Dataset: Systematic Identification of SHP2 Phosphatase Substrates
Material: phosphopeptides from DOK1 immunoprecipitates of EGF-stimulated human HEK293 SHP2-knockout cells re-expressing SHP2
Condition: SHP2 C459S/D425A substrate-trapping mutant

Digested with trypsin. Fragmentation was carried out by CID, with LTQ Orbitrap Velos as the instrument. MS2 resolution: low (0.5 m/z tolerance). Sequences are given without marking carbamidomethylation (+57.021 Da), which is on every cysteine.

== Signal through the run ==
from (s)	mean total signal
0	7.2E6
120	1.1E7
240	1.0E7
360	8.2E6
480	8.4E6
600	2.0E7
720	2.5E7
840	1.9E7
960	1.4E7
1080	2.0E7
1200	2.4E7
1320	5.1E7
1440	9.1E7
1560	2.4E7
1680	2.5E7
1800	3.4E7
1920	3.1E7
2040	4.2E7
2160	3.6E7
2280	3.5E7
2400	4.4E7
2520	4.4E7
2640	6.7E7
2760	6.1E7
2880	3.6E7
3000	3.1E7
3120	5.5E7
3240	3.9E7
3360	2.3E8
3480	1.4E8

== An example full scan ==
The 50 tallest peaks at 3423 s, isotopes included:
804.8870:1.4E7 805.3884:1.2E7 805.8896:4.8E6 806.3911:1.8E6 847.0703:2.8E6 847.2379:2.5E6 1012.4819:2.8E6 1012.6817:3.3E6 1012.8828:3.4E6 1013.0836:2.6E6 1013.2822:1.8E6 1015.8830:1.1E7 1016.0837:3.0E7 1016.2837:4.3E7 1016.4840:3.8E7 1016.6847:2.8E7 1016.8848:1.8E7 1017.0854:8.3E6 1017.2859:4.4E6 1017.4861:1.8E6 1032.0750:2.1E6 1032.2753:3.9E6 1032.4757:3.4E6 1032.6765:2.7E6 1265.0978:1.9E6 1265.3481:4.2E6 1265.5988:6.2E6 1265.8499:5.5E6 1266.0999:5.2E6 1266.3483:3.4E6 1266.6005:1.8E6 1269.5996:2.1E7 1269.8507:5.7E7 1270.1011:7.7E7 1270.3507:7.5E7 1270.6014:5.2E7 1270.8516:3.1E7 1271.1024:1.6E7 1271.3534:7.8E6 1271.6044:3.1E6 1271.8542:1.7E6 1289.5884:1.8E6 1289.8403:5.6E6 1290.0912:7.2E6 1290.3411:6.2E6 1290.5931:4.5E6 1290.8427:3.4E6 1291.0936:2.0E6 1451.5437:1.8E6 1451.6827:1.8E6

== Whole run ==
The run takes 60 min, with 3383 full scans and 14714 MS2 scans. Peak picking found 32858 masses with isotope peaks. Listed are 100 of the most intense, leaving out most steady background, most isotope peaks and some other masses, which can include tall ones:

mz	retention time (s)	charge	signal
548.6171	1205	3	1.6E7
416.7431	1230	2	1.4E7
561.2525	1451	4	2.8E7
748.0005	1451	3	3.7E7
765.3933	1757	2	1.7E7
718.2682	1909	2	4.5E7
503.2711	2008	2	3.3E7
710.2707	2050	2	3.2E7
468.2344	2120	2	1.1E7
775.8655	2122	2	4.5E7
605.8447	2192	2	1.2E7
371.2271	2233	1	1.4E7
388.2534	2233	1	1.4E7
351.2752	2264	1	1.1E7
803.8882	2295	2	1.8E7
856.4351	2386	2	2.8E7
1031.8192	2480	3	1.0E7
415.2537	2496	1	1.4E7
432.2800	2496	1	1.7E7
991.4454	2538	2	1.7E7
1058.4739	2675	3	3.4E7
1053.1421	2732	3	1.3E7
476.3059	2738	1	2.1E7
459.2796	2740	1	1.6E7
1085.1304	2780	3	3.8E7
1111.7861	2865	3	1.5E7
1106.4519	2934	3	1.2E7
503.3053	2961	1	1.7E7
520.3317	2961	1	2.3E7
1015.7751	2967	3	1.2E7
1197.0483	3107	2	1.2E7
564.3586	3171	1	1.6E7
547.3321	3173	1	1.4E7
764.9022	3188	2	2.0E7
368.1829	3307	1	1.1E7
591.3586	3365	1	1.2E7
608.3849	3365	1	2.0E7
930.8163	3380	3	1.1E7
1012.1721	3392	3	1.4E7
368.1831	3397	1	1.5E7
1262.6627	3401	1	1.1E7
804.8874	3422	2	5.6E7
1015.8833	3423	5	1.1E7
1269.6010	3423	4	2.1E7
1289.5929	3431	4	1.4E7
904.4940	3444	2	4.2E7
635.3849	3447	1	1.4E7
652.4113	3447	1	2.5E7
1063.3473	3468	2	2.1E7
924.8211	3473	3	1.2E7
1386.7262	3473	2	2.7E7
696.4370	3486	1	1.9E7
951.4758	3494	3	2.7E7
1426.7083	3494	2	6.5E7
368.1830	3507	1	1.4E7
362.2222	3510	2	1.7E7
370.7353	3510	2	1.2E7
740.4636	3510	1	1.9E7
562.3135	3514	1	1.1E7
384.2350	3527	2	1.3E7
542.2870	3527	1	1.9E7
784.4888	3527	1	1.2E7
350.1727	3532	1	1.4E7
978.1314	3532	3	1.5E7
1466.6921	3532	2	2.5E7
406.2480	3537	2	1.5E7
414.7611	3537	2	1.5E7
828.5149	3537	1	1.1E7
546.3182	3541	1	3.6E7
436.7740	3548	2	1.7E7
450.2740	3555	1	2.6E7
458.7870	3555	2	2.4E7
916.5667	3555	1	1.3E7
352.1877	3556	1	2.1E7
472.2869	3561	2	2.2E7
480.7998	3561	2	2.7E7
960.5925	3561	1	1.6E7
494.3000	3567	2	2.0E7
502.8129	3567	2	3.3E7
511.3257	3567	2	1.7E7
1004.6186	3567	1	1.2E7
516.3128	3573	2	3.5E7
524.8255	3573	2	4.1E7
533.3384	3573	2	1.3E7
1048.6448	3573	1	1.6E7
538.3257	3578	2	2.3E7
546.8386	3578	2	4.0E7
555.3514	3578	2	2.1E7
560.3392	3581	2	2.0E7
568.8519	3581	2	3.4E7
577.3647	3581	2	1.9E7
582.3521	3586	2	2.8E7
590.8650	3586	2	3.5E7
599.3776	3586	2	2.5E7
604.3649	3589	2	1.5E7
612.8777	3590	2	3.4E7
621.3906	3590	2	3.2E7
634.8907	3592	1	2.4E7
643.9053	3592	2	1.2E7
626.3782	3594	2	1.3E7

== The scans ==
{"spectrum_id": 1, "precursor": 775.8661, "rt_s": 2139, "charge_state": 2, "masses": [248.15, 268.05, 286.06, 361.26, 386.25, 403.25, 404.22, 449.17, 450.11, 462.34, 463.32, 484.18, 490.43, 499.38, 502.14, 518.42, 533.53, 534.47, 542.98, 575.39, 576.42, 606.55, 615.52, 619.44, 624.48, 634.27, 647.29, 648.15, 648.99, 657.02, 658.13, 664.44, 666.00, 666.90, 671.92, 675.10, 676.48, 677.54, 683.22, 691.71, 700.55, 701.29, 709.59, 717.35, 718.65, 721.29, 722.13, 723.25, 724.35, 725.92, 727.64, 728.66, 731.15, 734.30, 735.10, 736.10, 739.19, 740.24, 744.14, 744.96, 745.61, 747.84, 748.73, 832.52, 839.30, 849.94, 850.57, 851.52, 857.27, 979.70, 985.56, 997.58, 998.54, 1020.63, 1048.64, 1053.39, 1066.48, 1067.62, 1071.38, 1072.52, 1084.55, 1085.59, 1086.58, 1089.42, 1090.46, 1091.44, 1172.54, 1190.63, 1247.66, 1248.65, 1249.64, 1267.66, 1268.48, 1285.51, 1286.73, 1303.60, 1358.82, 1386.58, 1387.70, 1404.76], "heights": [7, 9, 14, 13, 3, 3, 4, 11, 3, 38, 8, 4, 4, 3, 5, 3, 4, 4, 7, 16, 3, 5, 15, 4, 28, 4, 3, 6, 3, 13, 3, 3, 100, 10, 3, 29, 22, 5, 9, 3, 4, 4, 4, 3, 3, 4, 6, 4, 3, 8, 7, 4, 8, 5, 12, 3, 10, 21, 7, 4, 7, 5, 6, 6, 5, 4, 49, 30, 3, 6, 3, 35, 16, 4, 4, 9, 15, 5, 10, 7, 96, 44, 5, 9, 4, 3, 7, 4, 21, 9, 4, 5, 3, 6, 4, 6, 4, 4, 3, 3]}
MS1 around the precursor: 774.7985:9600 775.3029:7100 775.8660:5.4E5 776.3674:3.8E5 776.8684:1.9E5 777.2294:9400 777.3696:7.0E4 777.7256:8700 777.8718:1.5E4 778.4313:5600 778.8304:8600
Annotation:
ion	m/z
y12-H2O++	666.00
y10	1084.55
y8	850.57
y10 M+1	1085.59
y4	462.34
y9	997.58
y8 M+1	851.52
y12++	675.10
y11++	624.48
y6	676.48
y11	1247.66
y5	575.39
y9 M+1	998.54
y11-H2O++	615.52
b3-H2O	286.06
y3	361.26
b4-H2O	449.17
b10-H2O	1071.38
y11 M+1	1248.65
b10	1089.42
b6-H2O	683.22
y4 M+1	463.32
y2	248.15
b10-H2O M+1	1072.52
b11-H2O	1172.54
b12-H2O	1285.51
y8-H2O	832.52
b12	1303.60
y6 M+1	677.54
b11	1190.63
b6	701.29
b13-H2O	1386.58
b10 M+1	1090.46
y5 M+1	576.42
b8-H2O	857.27
b13	1404.76
b4-H2O M+1	450.11
b13-H2O M+1	1387.70
Top candidate: DSTYSM[Oxidation]SSTLTLTK
Est. probability: 99%
Also possible: none

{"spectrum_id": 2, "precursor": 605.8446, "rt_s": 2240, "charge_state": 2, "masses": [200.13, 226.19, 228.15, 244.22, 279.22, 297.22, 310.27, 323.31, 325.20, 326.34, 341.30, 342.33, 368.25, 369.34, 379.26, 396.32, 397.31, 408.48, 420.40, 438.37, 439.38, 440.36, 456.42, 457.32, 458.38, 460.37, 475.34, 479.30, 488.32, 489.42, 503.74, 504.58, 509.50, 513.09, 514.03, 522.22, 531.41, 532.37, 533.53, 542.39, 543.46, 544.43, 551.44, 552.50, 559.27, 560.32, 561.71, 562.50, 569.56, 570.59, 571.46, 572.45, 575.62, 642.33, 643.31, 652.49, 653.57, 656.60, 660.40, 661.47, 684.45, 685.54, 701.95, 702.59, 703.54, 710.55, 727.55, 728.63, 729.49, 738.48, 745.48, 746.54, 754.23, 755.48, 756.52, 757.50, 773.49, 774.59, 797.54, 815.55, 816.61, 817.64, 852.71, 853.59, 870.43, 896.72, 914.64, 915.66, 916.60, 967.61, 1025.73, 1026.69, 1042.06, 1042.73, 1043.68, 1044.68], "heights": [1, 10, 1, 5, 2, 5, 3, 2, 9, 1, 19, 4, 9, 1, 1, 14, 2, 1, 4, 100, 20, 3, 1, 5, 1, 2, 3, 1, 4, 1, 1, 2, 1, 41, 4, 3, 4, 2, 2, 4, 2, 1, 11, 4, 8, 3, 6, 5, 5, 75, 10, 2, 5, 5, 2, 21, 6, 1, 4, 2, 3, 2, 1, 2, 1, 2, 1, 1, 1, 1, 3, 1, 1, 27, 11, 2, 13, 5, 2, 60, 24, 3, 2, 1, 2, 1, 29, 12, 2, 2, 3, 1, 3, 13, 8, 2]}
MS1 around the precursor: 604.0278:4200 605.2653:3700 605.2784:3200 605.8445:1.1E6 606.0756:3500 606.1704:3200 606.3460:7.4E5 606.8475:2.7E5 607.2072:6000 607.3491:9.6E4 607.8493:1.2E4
Annotation:
ion	m/z
y4	438.37
y10++	570.59
y7	815.55
y9-H2O++	513.09
y8	914.64
b7-H2O	755.48
y7 M+1	816.61
y6	652.49
y4 M+1	439.38
y3	341.30
b4	396.32
b7	773.49
y9	1042.73
y8 M+1	915.66
y5	551.44
y2-H2O	226.19
a4	368.25
y9 M+1	1043.68
b5	559.27
y6 M+1	653.57
y2	244.22
b6-H2O	642.33
b3	297.22
b7 M+1	774.59
b6	660.40
y4-H2O	420.40
a5	531.41
b5-NH3	542.39
y5 M+1	552.50
b5 M+1	560.32
y9-NH3	1025.73
a7	745.48
b4 M+1	397.31
y3-H2O	323.31
b6 M+1	661.47
b5-NH3 M+1	543.46
y9-NH3 M+1	1026.69
Top candidate: APQVYTIPPPK
Est. probability: 99%
Also possible: none

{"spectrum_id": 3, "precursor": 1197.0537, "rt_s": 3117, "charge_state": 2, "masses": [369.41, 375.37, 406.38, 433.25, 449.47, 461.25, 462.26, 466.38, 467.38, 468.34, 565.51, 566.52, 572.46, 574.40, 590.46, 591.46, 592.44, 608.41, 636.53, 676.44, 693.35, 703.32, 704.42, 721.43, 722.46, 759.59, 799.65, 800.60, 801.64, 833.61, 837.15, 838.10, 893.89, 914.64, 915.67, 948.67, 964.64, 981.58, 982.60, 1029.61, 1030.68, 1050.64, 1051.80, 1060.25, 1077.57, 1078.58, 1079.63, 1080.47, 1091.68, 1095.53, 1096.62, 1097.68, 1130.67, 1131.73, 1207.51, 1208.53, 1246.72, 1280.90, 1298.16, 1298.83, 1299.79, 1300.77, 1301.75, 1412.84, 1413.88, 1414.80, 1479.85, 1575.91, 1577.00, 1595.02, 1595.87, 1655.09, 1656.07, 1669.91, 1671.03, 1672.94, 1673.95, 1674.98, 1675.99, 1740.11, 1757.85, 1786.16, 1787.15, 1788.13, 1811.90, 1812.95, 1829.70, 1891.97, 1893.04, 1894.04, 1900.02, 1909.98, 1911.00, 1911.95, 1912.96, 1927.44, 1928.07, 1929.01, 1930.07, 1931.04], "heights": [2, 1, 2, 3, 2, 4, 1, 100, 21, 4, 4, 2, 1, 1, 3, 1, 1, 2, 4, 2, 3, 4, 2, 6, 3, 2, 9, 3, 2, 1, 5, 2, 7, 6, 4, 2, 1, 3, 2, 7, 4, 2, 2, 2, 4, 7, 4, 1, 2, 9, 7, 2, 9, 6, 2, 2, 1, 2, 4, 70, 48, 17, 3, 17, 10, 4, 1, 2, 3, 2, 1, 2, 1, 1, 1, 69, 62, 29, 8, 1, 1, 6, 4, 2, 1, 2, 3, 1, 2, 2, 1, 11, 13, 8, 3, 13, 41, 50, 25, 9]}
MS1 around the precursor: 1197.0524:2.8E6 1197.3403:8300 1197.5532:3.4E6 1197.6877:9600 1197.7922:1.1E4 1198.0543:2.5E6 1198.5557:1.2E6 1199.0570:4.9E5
Annotation:
ion	m/z
y4	466.38
y12	1298.83
y15	1672.94
y15 M+1	1673.95
b17 M+1	1929.01
y12 M+1	1299.79
b17	1928.07
y4 M+1	467.38
y13	1412.84
b17-H2O	1909.98
y13 M+1	1413.88
b9	1095.53
y10	1130.67
y7	799.65
b9-NH3	1078.58
y9	1029.61
b9 M+1	1096.62
y8	914.64
y10 M+1	1131.73
b6	721.43
y16	1786.16
y15++	837.15
b6-H2O	703.32
y9 M+1	1030.68
b9-NH3 M+1	1079.63
y6	636.53
y5	565.51
y8 M+1	915.67
y16 M+1	1787.15
b9-H2O	1077.57
b4-H2O	461.25
b5-H2O	590.46
b6 M+1	722.46
b8	981.58
a6	693.35
b14	1595.02
y14	1575.91
b6-H2O M+1	704.42
y5 M+1	566.52
b14 M+1	1595.87
b5-H2O M+1	591.46
b4-H2O M+1	462.26
Top candidate: EEGYELPYNPATDDYAVPPPR
Est. probability: 99%
Also possible: none
From: Docking protein 1 (DOK1, Q99704)

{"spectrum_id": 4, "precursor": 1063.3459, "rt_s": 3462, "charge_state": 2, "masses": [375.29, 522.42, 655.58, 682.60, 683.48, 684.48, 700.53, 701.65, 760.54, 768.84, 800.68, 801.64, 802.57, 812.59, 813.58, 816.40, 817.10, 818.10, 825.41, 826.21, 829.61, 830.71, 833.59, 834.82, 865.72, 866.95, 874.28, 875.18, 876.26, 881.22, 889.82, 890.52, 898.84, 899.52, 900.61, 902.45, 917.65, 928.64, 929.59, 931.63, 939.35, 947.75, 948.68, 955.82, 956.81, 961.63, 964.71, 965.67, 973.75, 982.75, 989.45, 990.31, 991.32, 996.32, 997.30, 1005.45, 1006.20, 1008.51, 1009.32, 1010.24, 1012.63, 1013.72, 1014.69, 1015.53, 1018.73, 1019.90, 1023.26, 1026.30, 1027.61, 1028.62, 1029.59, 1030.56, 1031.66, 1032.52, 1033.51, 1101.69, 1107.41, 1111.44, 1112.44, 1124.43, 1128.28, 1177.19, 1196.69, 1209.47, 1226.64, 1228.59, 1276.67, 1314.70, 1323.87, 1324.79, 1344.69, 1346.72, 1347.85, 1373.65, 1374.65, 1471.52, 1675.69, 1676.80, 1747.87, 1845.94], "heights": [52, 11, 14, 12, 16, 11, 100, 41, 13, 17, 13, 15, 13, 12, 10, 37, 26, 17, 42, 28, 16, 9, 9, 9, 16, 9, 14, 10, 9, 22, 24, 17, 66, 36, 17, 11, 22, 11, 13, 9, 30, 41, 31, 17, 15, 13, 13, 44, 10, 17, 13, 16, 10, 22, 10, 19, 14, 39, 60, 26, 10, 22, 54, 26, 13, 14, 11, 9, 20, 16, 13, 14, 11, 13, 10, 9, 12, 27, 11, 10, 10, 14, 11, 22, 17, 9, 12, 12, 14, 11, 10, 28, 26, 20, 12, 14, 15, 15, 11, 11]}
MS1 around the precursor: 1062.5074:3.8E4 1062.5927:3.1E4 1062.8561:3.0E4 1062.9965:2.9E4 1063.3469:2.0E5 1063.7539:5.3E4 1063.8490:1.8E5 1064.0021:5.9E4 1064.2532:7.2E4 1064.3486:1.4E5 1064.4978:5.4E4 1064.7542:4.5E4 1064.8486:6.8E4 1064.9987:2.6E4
Annotation:
ion	m/z
precursor-H3PO4++	1014.69
b16-H3PO4++	947.75
b9-H3PO4	1111.44
b7-H3PO4	881.22
b8-H3PO4	996.32
b9	1209.47
b11	1471.52
y9	1032.52
b9-H3PO4 M+1	1112.44
y9 M+1	1033.51
b8-H3PO4 M+1	997.30
Top candidate: KEES[Phospho]EES[Phospho]DDDM[Oxidation]GFGLFD
Est. probability: 99%
Also possible: none
From: Large ribosomal subunit protein P2 (RPLP2, P05387) (or a close relative)

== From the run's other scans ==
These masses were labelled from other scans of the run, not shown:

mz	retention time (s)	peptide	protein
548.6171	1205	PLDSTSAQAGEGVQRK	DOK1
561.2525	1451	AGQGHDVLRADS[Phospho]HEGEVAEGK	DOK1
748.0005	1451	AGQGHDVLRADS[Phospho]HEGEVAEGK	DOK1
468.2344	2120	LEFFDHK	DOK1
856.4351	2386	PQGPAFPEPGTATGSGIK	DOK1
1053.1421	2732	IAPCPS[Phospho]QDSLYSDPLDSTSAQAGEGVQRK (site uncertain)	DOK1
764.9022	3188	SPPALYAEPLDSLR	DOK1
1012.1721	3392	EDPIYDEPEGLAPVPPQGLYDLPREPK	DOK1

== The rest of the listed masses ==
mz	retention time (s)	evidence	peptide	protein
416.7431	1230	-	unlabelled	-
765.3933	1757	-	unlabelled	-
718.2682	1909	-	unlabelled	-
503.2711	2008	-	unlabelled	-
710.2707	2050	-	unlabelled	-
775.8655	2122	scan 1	DSTYSM[Oxidation]SSTLTLTK	-
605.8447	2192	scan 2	APQVYTIPPPK	-
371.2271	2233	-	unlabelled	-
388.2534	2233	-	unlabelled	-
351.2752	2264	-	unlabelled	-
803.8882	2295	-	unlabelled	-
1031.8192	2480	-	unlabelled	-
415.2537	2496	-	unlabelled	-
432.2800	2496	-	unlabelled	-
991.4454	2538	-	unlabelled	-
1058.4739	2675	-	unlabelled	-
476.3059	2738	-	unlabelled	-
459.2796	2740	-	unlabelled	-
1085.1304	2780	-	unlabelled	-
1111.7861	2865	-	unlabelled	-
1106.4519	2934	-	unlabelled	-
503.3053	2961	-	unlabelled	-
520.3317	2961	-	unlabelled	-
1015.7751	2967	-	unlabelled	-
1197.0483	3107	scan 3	EEGYELPYNPATDDYAVPPPR	DOK1
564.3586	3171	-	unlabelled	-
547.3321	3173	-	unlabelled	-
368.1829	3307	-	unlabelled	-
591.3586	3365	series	probably an ethoxylated polymer, one of a series with steps of C2H4O	-
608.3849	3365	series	probably an ethoxylated polymer, one of a series with steps of C2H4O	-
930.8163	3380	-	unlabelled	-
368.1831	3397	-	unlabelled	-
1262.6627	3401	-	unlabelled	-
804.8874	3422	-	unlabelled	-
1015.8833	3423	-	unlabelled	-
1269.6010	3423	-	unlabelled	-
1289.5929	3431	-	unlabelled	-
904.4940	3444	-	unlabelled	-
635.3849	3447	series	probably an ethoxylated polymer, one of a series with steps of C2H4O	-
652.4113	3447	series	probably an ethoxylated polymer, one of a series with steps of C2H4O	-
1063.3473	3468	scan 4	KEES[Phospho]EES[Phospho]DDDM[Oxidation]GFGLFD	RPLP2 (or a close relative)
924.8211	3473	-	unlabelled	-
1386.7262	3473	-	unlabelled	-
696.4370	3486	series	probably an ethoxylated polymer, one of a series with steps of C2H4O	-
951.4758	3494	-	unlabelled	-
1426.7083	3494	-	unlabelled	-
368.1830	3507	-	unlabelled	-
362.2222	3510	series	probably an ethoxylated polymer, one of a series with steps of C2H4O	-
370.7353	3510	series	probably an ethoxylated polymer, one of a series with steps of C2H4O	-
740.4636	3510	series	probably an ethoxylated polymer, one of a series with steps of C2H4O	-
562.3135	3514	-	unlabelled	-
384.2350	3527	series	probably an ethoxylated polymer, one of a series with steps of C2H4O	-
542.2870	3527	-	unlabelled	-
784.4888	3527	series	probably an ethoxylated polymer, one of a series with steps of C2H4O	-
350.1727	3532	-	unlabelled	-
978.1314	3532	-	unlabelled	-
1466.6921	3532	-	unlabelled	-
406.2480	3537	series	probably an ethoxylated polymer, one of a series with steps of C2H4O	-
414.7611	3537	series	probably an ethoxylated polymer, one of a series with steps of C2H4O	-
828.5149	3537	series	probably an ethoxylated polymer, one of a series with steps of C2H4O	-
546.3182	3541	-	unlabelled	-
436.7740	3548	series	probably an ethoxylated polymer, one of a series with steps of C2H4O	-
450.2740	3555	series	probably an ethoxylated polymer, one of a series with steps of C2H4O	-
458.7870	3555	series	probably an ethoxylated polymer, one of a series with steps of C2H4O	-
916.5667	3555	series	probably an ethoxylated polymer, one of a series with steps of C2H4O	-
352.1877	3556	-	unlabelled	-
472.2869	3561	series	probably an ethoxylated polymer, one of a series with steps of C2H4O	-
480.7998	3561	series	probably an ethoxylated polymer, one of a series with steps of C2H4O	-
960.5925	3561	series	probably an ethoxylated polymer, one of a series with steps of C2H4O	-
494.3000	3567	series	probably an ethoxylated polymer, one of a series with steps of C2H4O	-
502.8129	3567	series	probably an ethoxylated polymer, one of a series with steps of C2H4O	-
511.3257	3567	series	probably an ethoxylated polymer, one of a series with steps of C2H4O	-
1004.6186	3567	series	probably an ethoxylated polymer, one of a series with steps of C2H4O	-
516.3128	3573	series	probably an ethoxylated polymer, one of a series with steps of C2H4O	-
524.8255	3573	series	probably an ethoxylated polymer, one of a series with steps of C2H4O	-
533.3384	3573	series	probably an ethoxylated polymer, one of a series with steps of C2H4O	-
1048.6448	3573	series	probably an ethoxylated polymer, one of a series with steps of C2H4O	-
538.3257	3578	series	probably an ethoxylated polymer, one of a series with steps of C2H4O	-
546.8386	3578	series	probably an ethoxylated polymer, one of a series with steps of C2H4O	-
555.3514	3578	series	probably an ethoxylated polymer, one of a series with steps of C2H4O	-
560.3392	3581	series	probably an ethoxylated polymer, one of a series with steps of C2H4O	-
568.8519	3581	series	probably an ethoxylated polymer, one of a series with steps of C2H4O	-
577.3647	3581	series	probably an ethoxylated polymer, one of a series with steps of C2H4O	-
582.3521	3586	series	probably an ethoxylated polymer, one of a series with steps of C2H4O	-
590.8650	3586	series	probably an ethoxylated polymer, one of a series with steps of C2H4O	-
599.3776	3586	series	probably an ethoxylated polymer, one of a series with steps of C2H4O	-
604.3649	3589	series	probably an ethoxylated polymer, one of a series with steps of C2H4O	-
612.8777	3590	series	probably an ethoxylated polymer, one of a series with steps of C2H4O	-
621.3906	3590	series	probably an ethoxylated polymer, one of a series with steps of C2H4O	-
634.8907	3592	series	probably an ethoxylated polymer, one of a series with steps of C2H4O	-
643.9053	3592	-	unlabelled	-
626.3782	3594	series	probably an ethoxylated polymer, one of a series with steps of C2H4O	-

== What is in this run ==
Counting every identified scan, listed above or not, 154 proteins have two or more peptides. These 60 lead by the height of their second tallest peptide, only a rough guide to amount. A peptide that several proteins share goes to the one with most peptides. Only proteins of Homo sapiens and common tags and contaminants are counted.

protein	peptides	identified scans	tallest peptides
Docking protein 1 (DOK1, Q99704)	75	214	3.7E7 2.8E7 2.0E7
Protease 1 (P15636, Achromobacter lyticus), a common contaminant	8	15	8.4E6 4.0E6 2.4E6
Heat shock cognate 71 kDa protein (HSPA8, P11142)	18	18	2.1E6 1.5E6 5.3E5
RNA-binding protein FUS (FUS, P35637)	5	5	2.1E6 1.5E6 1.3E6
Heat shock 70 kDa protein 1A (HSPA1A, P0DMV8)	17	18	2.6E6 1.4E6 1.2E6
D-3-phosphoglycerate dehydrogenase (PHGDH, O43175)	12	13	1.3E6 1.2E6 9.7E5
Heterogeneous nuclear ribonucleoprotein A1 (HNRNPA1, P09651) (or a close relative)	9	10	1.1E6 9.6E5 6.2E5
Heterogeneous nuclear ribonucleoproteins A2/B1 (HNRNPA2B1, P22626)	13	16	1.9E6 8.9E5 5.8E5
Heterogeneous nuclear ribonucleoproteins C1/C2 (HNRNPC, P07910)	10	12	9.0E5 8.3E5 3.8E5
Heterogeneous nuclear ribonucleoprotein H (HNRNPH1, P31943)	12	14	8.1E5 7.1E5 4.7E5
Tubulin beta chain (TUBB, P07437)	4	4	8.5E5 5.7E5 4.8E5
Tubulin alpha-1A chain (TUBA1A, Q71U36) (or a close relative)	9	9	8.9E5 5.2E5 4.3E5
Tubulin beta-4B chain (TUBB4B, P68371)	14	14	4.7E5 4.1E5 3.4E5
Heterogeneous nuclear ribonucleoprotein A3 (HNRNPA3, P51991)	3	5	5.4E5 3.8E5 0
Heterogeneous nuclear ribonucleoprotein D-like (HNRNPDL, O14979)	6	7	5.1E5 3.4E5 3.2E5
Thioredoxin (TXN, P10599)	3	3	1.1E6 2.9E5 6.9E4
Endoplasmic reticulum chaperone BiP (HSPA5, P11021)	15	15	3.0E5 2.8E5 1.7E5
Peroxiredoxin-1 (PRDX1, Q06830)	7	8	2.6E5 2.6E5 2.4E5
Large ribosomal subunit protein P2 (RPLP2, P05387)	3	5	2.1E7 2.6E5 1.3E5
RNA-binding protein EWS (EWSR1, Q01844)	4	6	6.6E5 2.4E5 8.4E4
ATP-dependent RNA helicase DDX3X (DDX3X, O00571)	10	11	3.0E5 2.3E5 8.7E4
Splicing factor, proline- and glutamine-rich (SFPQ, P23246)	4	4	5.0E5 2.3E5 1.1E5
Histone deacetylase 1 (HDAC1, Q13547)	2	2	3.2E5 2.2E5
Bcl-2-associated transcription factor 1 (BCLAF1, Q9NYF8)	6	7	4.5E5 2.1E5 1.8E5
Heterogeneous nuclear ribonucleoprotein H3 (HNRNPH3, P31942)	5	5	2.8E5 2.1E5 7.7E4
Histone H2A type 1-A (H2AC1, Q96QV6) (or a close relative)	3	3	2.6E5 2.0E5 2.6E4
Elongation factor 1-alpha 1 (EEF1A1, P68104) (or a close relative)	3	3	2.7E5 2.0E5 4.1E4
Histone deacetylase 2 (HDAC2, Q92769)	2	2	3.7E5 2.0E5
Protein TFG (TFG, Q92734)	5	7	4.2E5 1.9E5 3.9E4
Double-strand break repair protein MRE11 (MRE11, P49959)	2	2	4.0E5 1.9E5
Protein CASC3 (CASC3, O15234)	2	2	2.3E5 1.9E5
Peroxiredoxin-4 (PRDX4, Q13162)	3	4	2.0E5 1.8E5 1.4E5
Heterogeneous nuclear ribonucleoprotein U-like protein 1 (HNRNPUL1, Q9BUJ2)	13	14	1.7E5 1.7E5 1.3E5
Actin, cytoplasmic 2 (ACTG1, P63261) (or a close relative)	7	7	2.0E5 1.7E5 1.6E5
Heterogeneous nuclear ribonucleoprotein U (HNRNPU, Q00839)	7	7	2.1E5 1.7E5 1.1E5
Cytoplasmic protein NCK2 (NCK2, O43639)	14	15	4.6E5 1.4E5 8.1E4
Probable ATP-dependent RNA helicase DDX17 (DDX17, Q92841)	14	14	4.5E5 1.4E5 1.2E5
Tyrosine-protein phosphatase non-receptor type 11 (PTPN11, Q06124)	8	11	1.5E5 1.4E5 1.2E5
Heterogeneous nuclear ribonucleoprotein F (HNRNPF, P52597)	5	6	3.9E5 1.4E5 1.2E5
PABIR family member 2 (PABIR2, Q7Z309)	5	6	3.4E5 1.4E5 1.3E5
Keratin, type II cytoskeletal 1 (KRT1, P04264), a common contaminant	13	13	1.4E5 1.3E5 9.1E4
Thyroid hormone receptor-associated protein 3 (THRAP3, Q9Y2W1)	5	5	2.3E5 1.3E5 4.1E4
Heterogeneous nuclear ribonucleoprotein A0 (HNRNPA0, Q13151)	4	4	1.4E5 1.3E5 1.2E5
Nectin-2 (NECTIN2, Q92692)	6	8	1.1E6 1.2E5 5.9E4
Large ribosomal subunit protein uL23 (RPL23A, P62750)	3	3	2.5E5 1.2E5 2.1E4
RNA-binding protein 14 (RBM14, Q96PK6)	8	8	6.8E5 1.1E5 7.8E4
17S U2 SnRNP complex component HTATSF1 (HTATSF1, O43719)	6	6	1.9E5 1.1E5 8.0E4
Putative ribosomal protein uL10-like (RPLP0P6, Q8NHW5) (or a close relative)	4	5	9.3E6 1.1E5 1.1E5
E3 ubiquitin-protein ligase TRIM21 (TRIM21, P19474)	4	4	1.6E5 1.1E5 6.9E4
Isoform 3 of Wings apart-like protein homolog (WAPL, Q7Z5K2-3) (or a close relative)	3	3	4.1E5 1.1E5 4.7E4
Heat shock protein HSP 90-alpha (HSP90AA1, P07900)	2	2	1.2E5 1.1E5
Heterogeneous nuclear ribonucleoprotein M (HNRNPM, P52272)	10	11	1.8E5 1.0E5 7.7E4
RNA-binding motif protein, X chromosome (RBMX, P38159)	7	7	2.4E5 1.0E5 9.9E4
Non-POU domain-containing octamer-binding protein (NONO, Q15233)	6	7	1.5E5 1.0E5 1.0E5
Keratin, type I cytoskeletal 10 (KRT10, P13645), a common contaminant	6	6	1.4E5 1.0E5 7.0E4
Probable ATP-dependent RNA helicase DDX5 (DDX5, P17844)	3	3	3.0E5 9.8E4 4.2E4
WASH complex subunit 2A (WASHC2A, Q641Q2) (or a close relative)	2	2	1.2E5 9.2E4
Splicing factor 3A subunit 1 (SF3A1, Q15459)	2	2	1.4E5 9.1E4
Zinc finger Ran-binding domain-containing protein 2 (ZRANB2, O95218)	2	2	9.2E4 9.1E4
Protein-L-isoaspartate(D-aspartate) O-methyltransferase (PCMT1, P22061)	5	5	9.6E4 8.5E4 8.3E4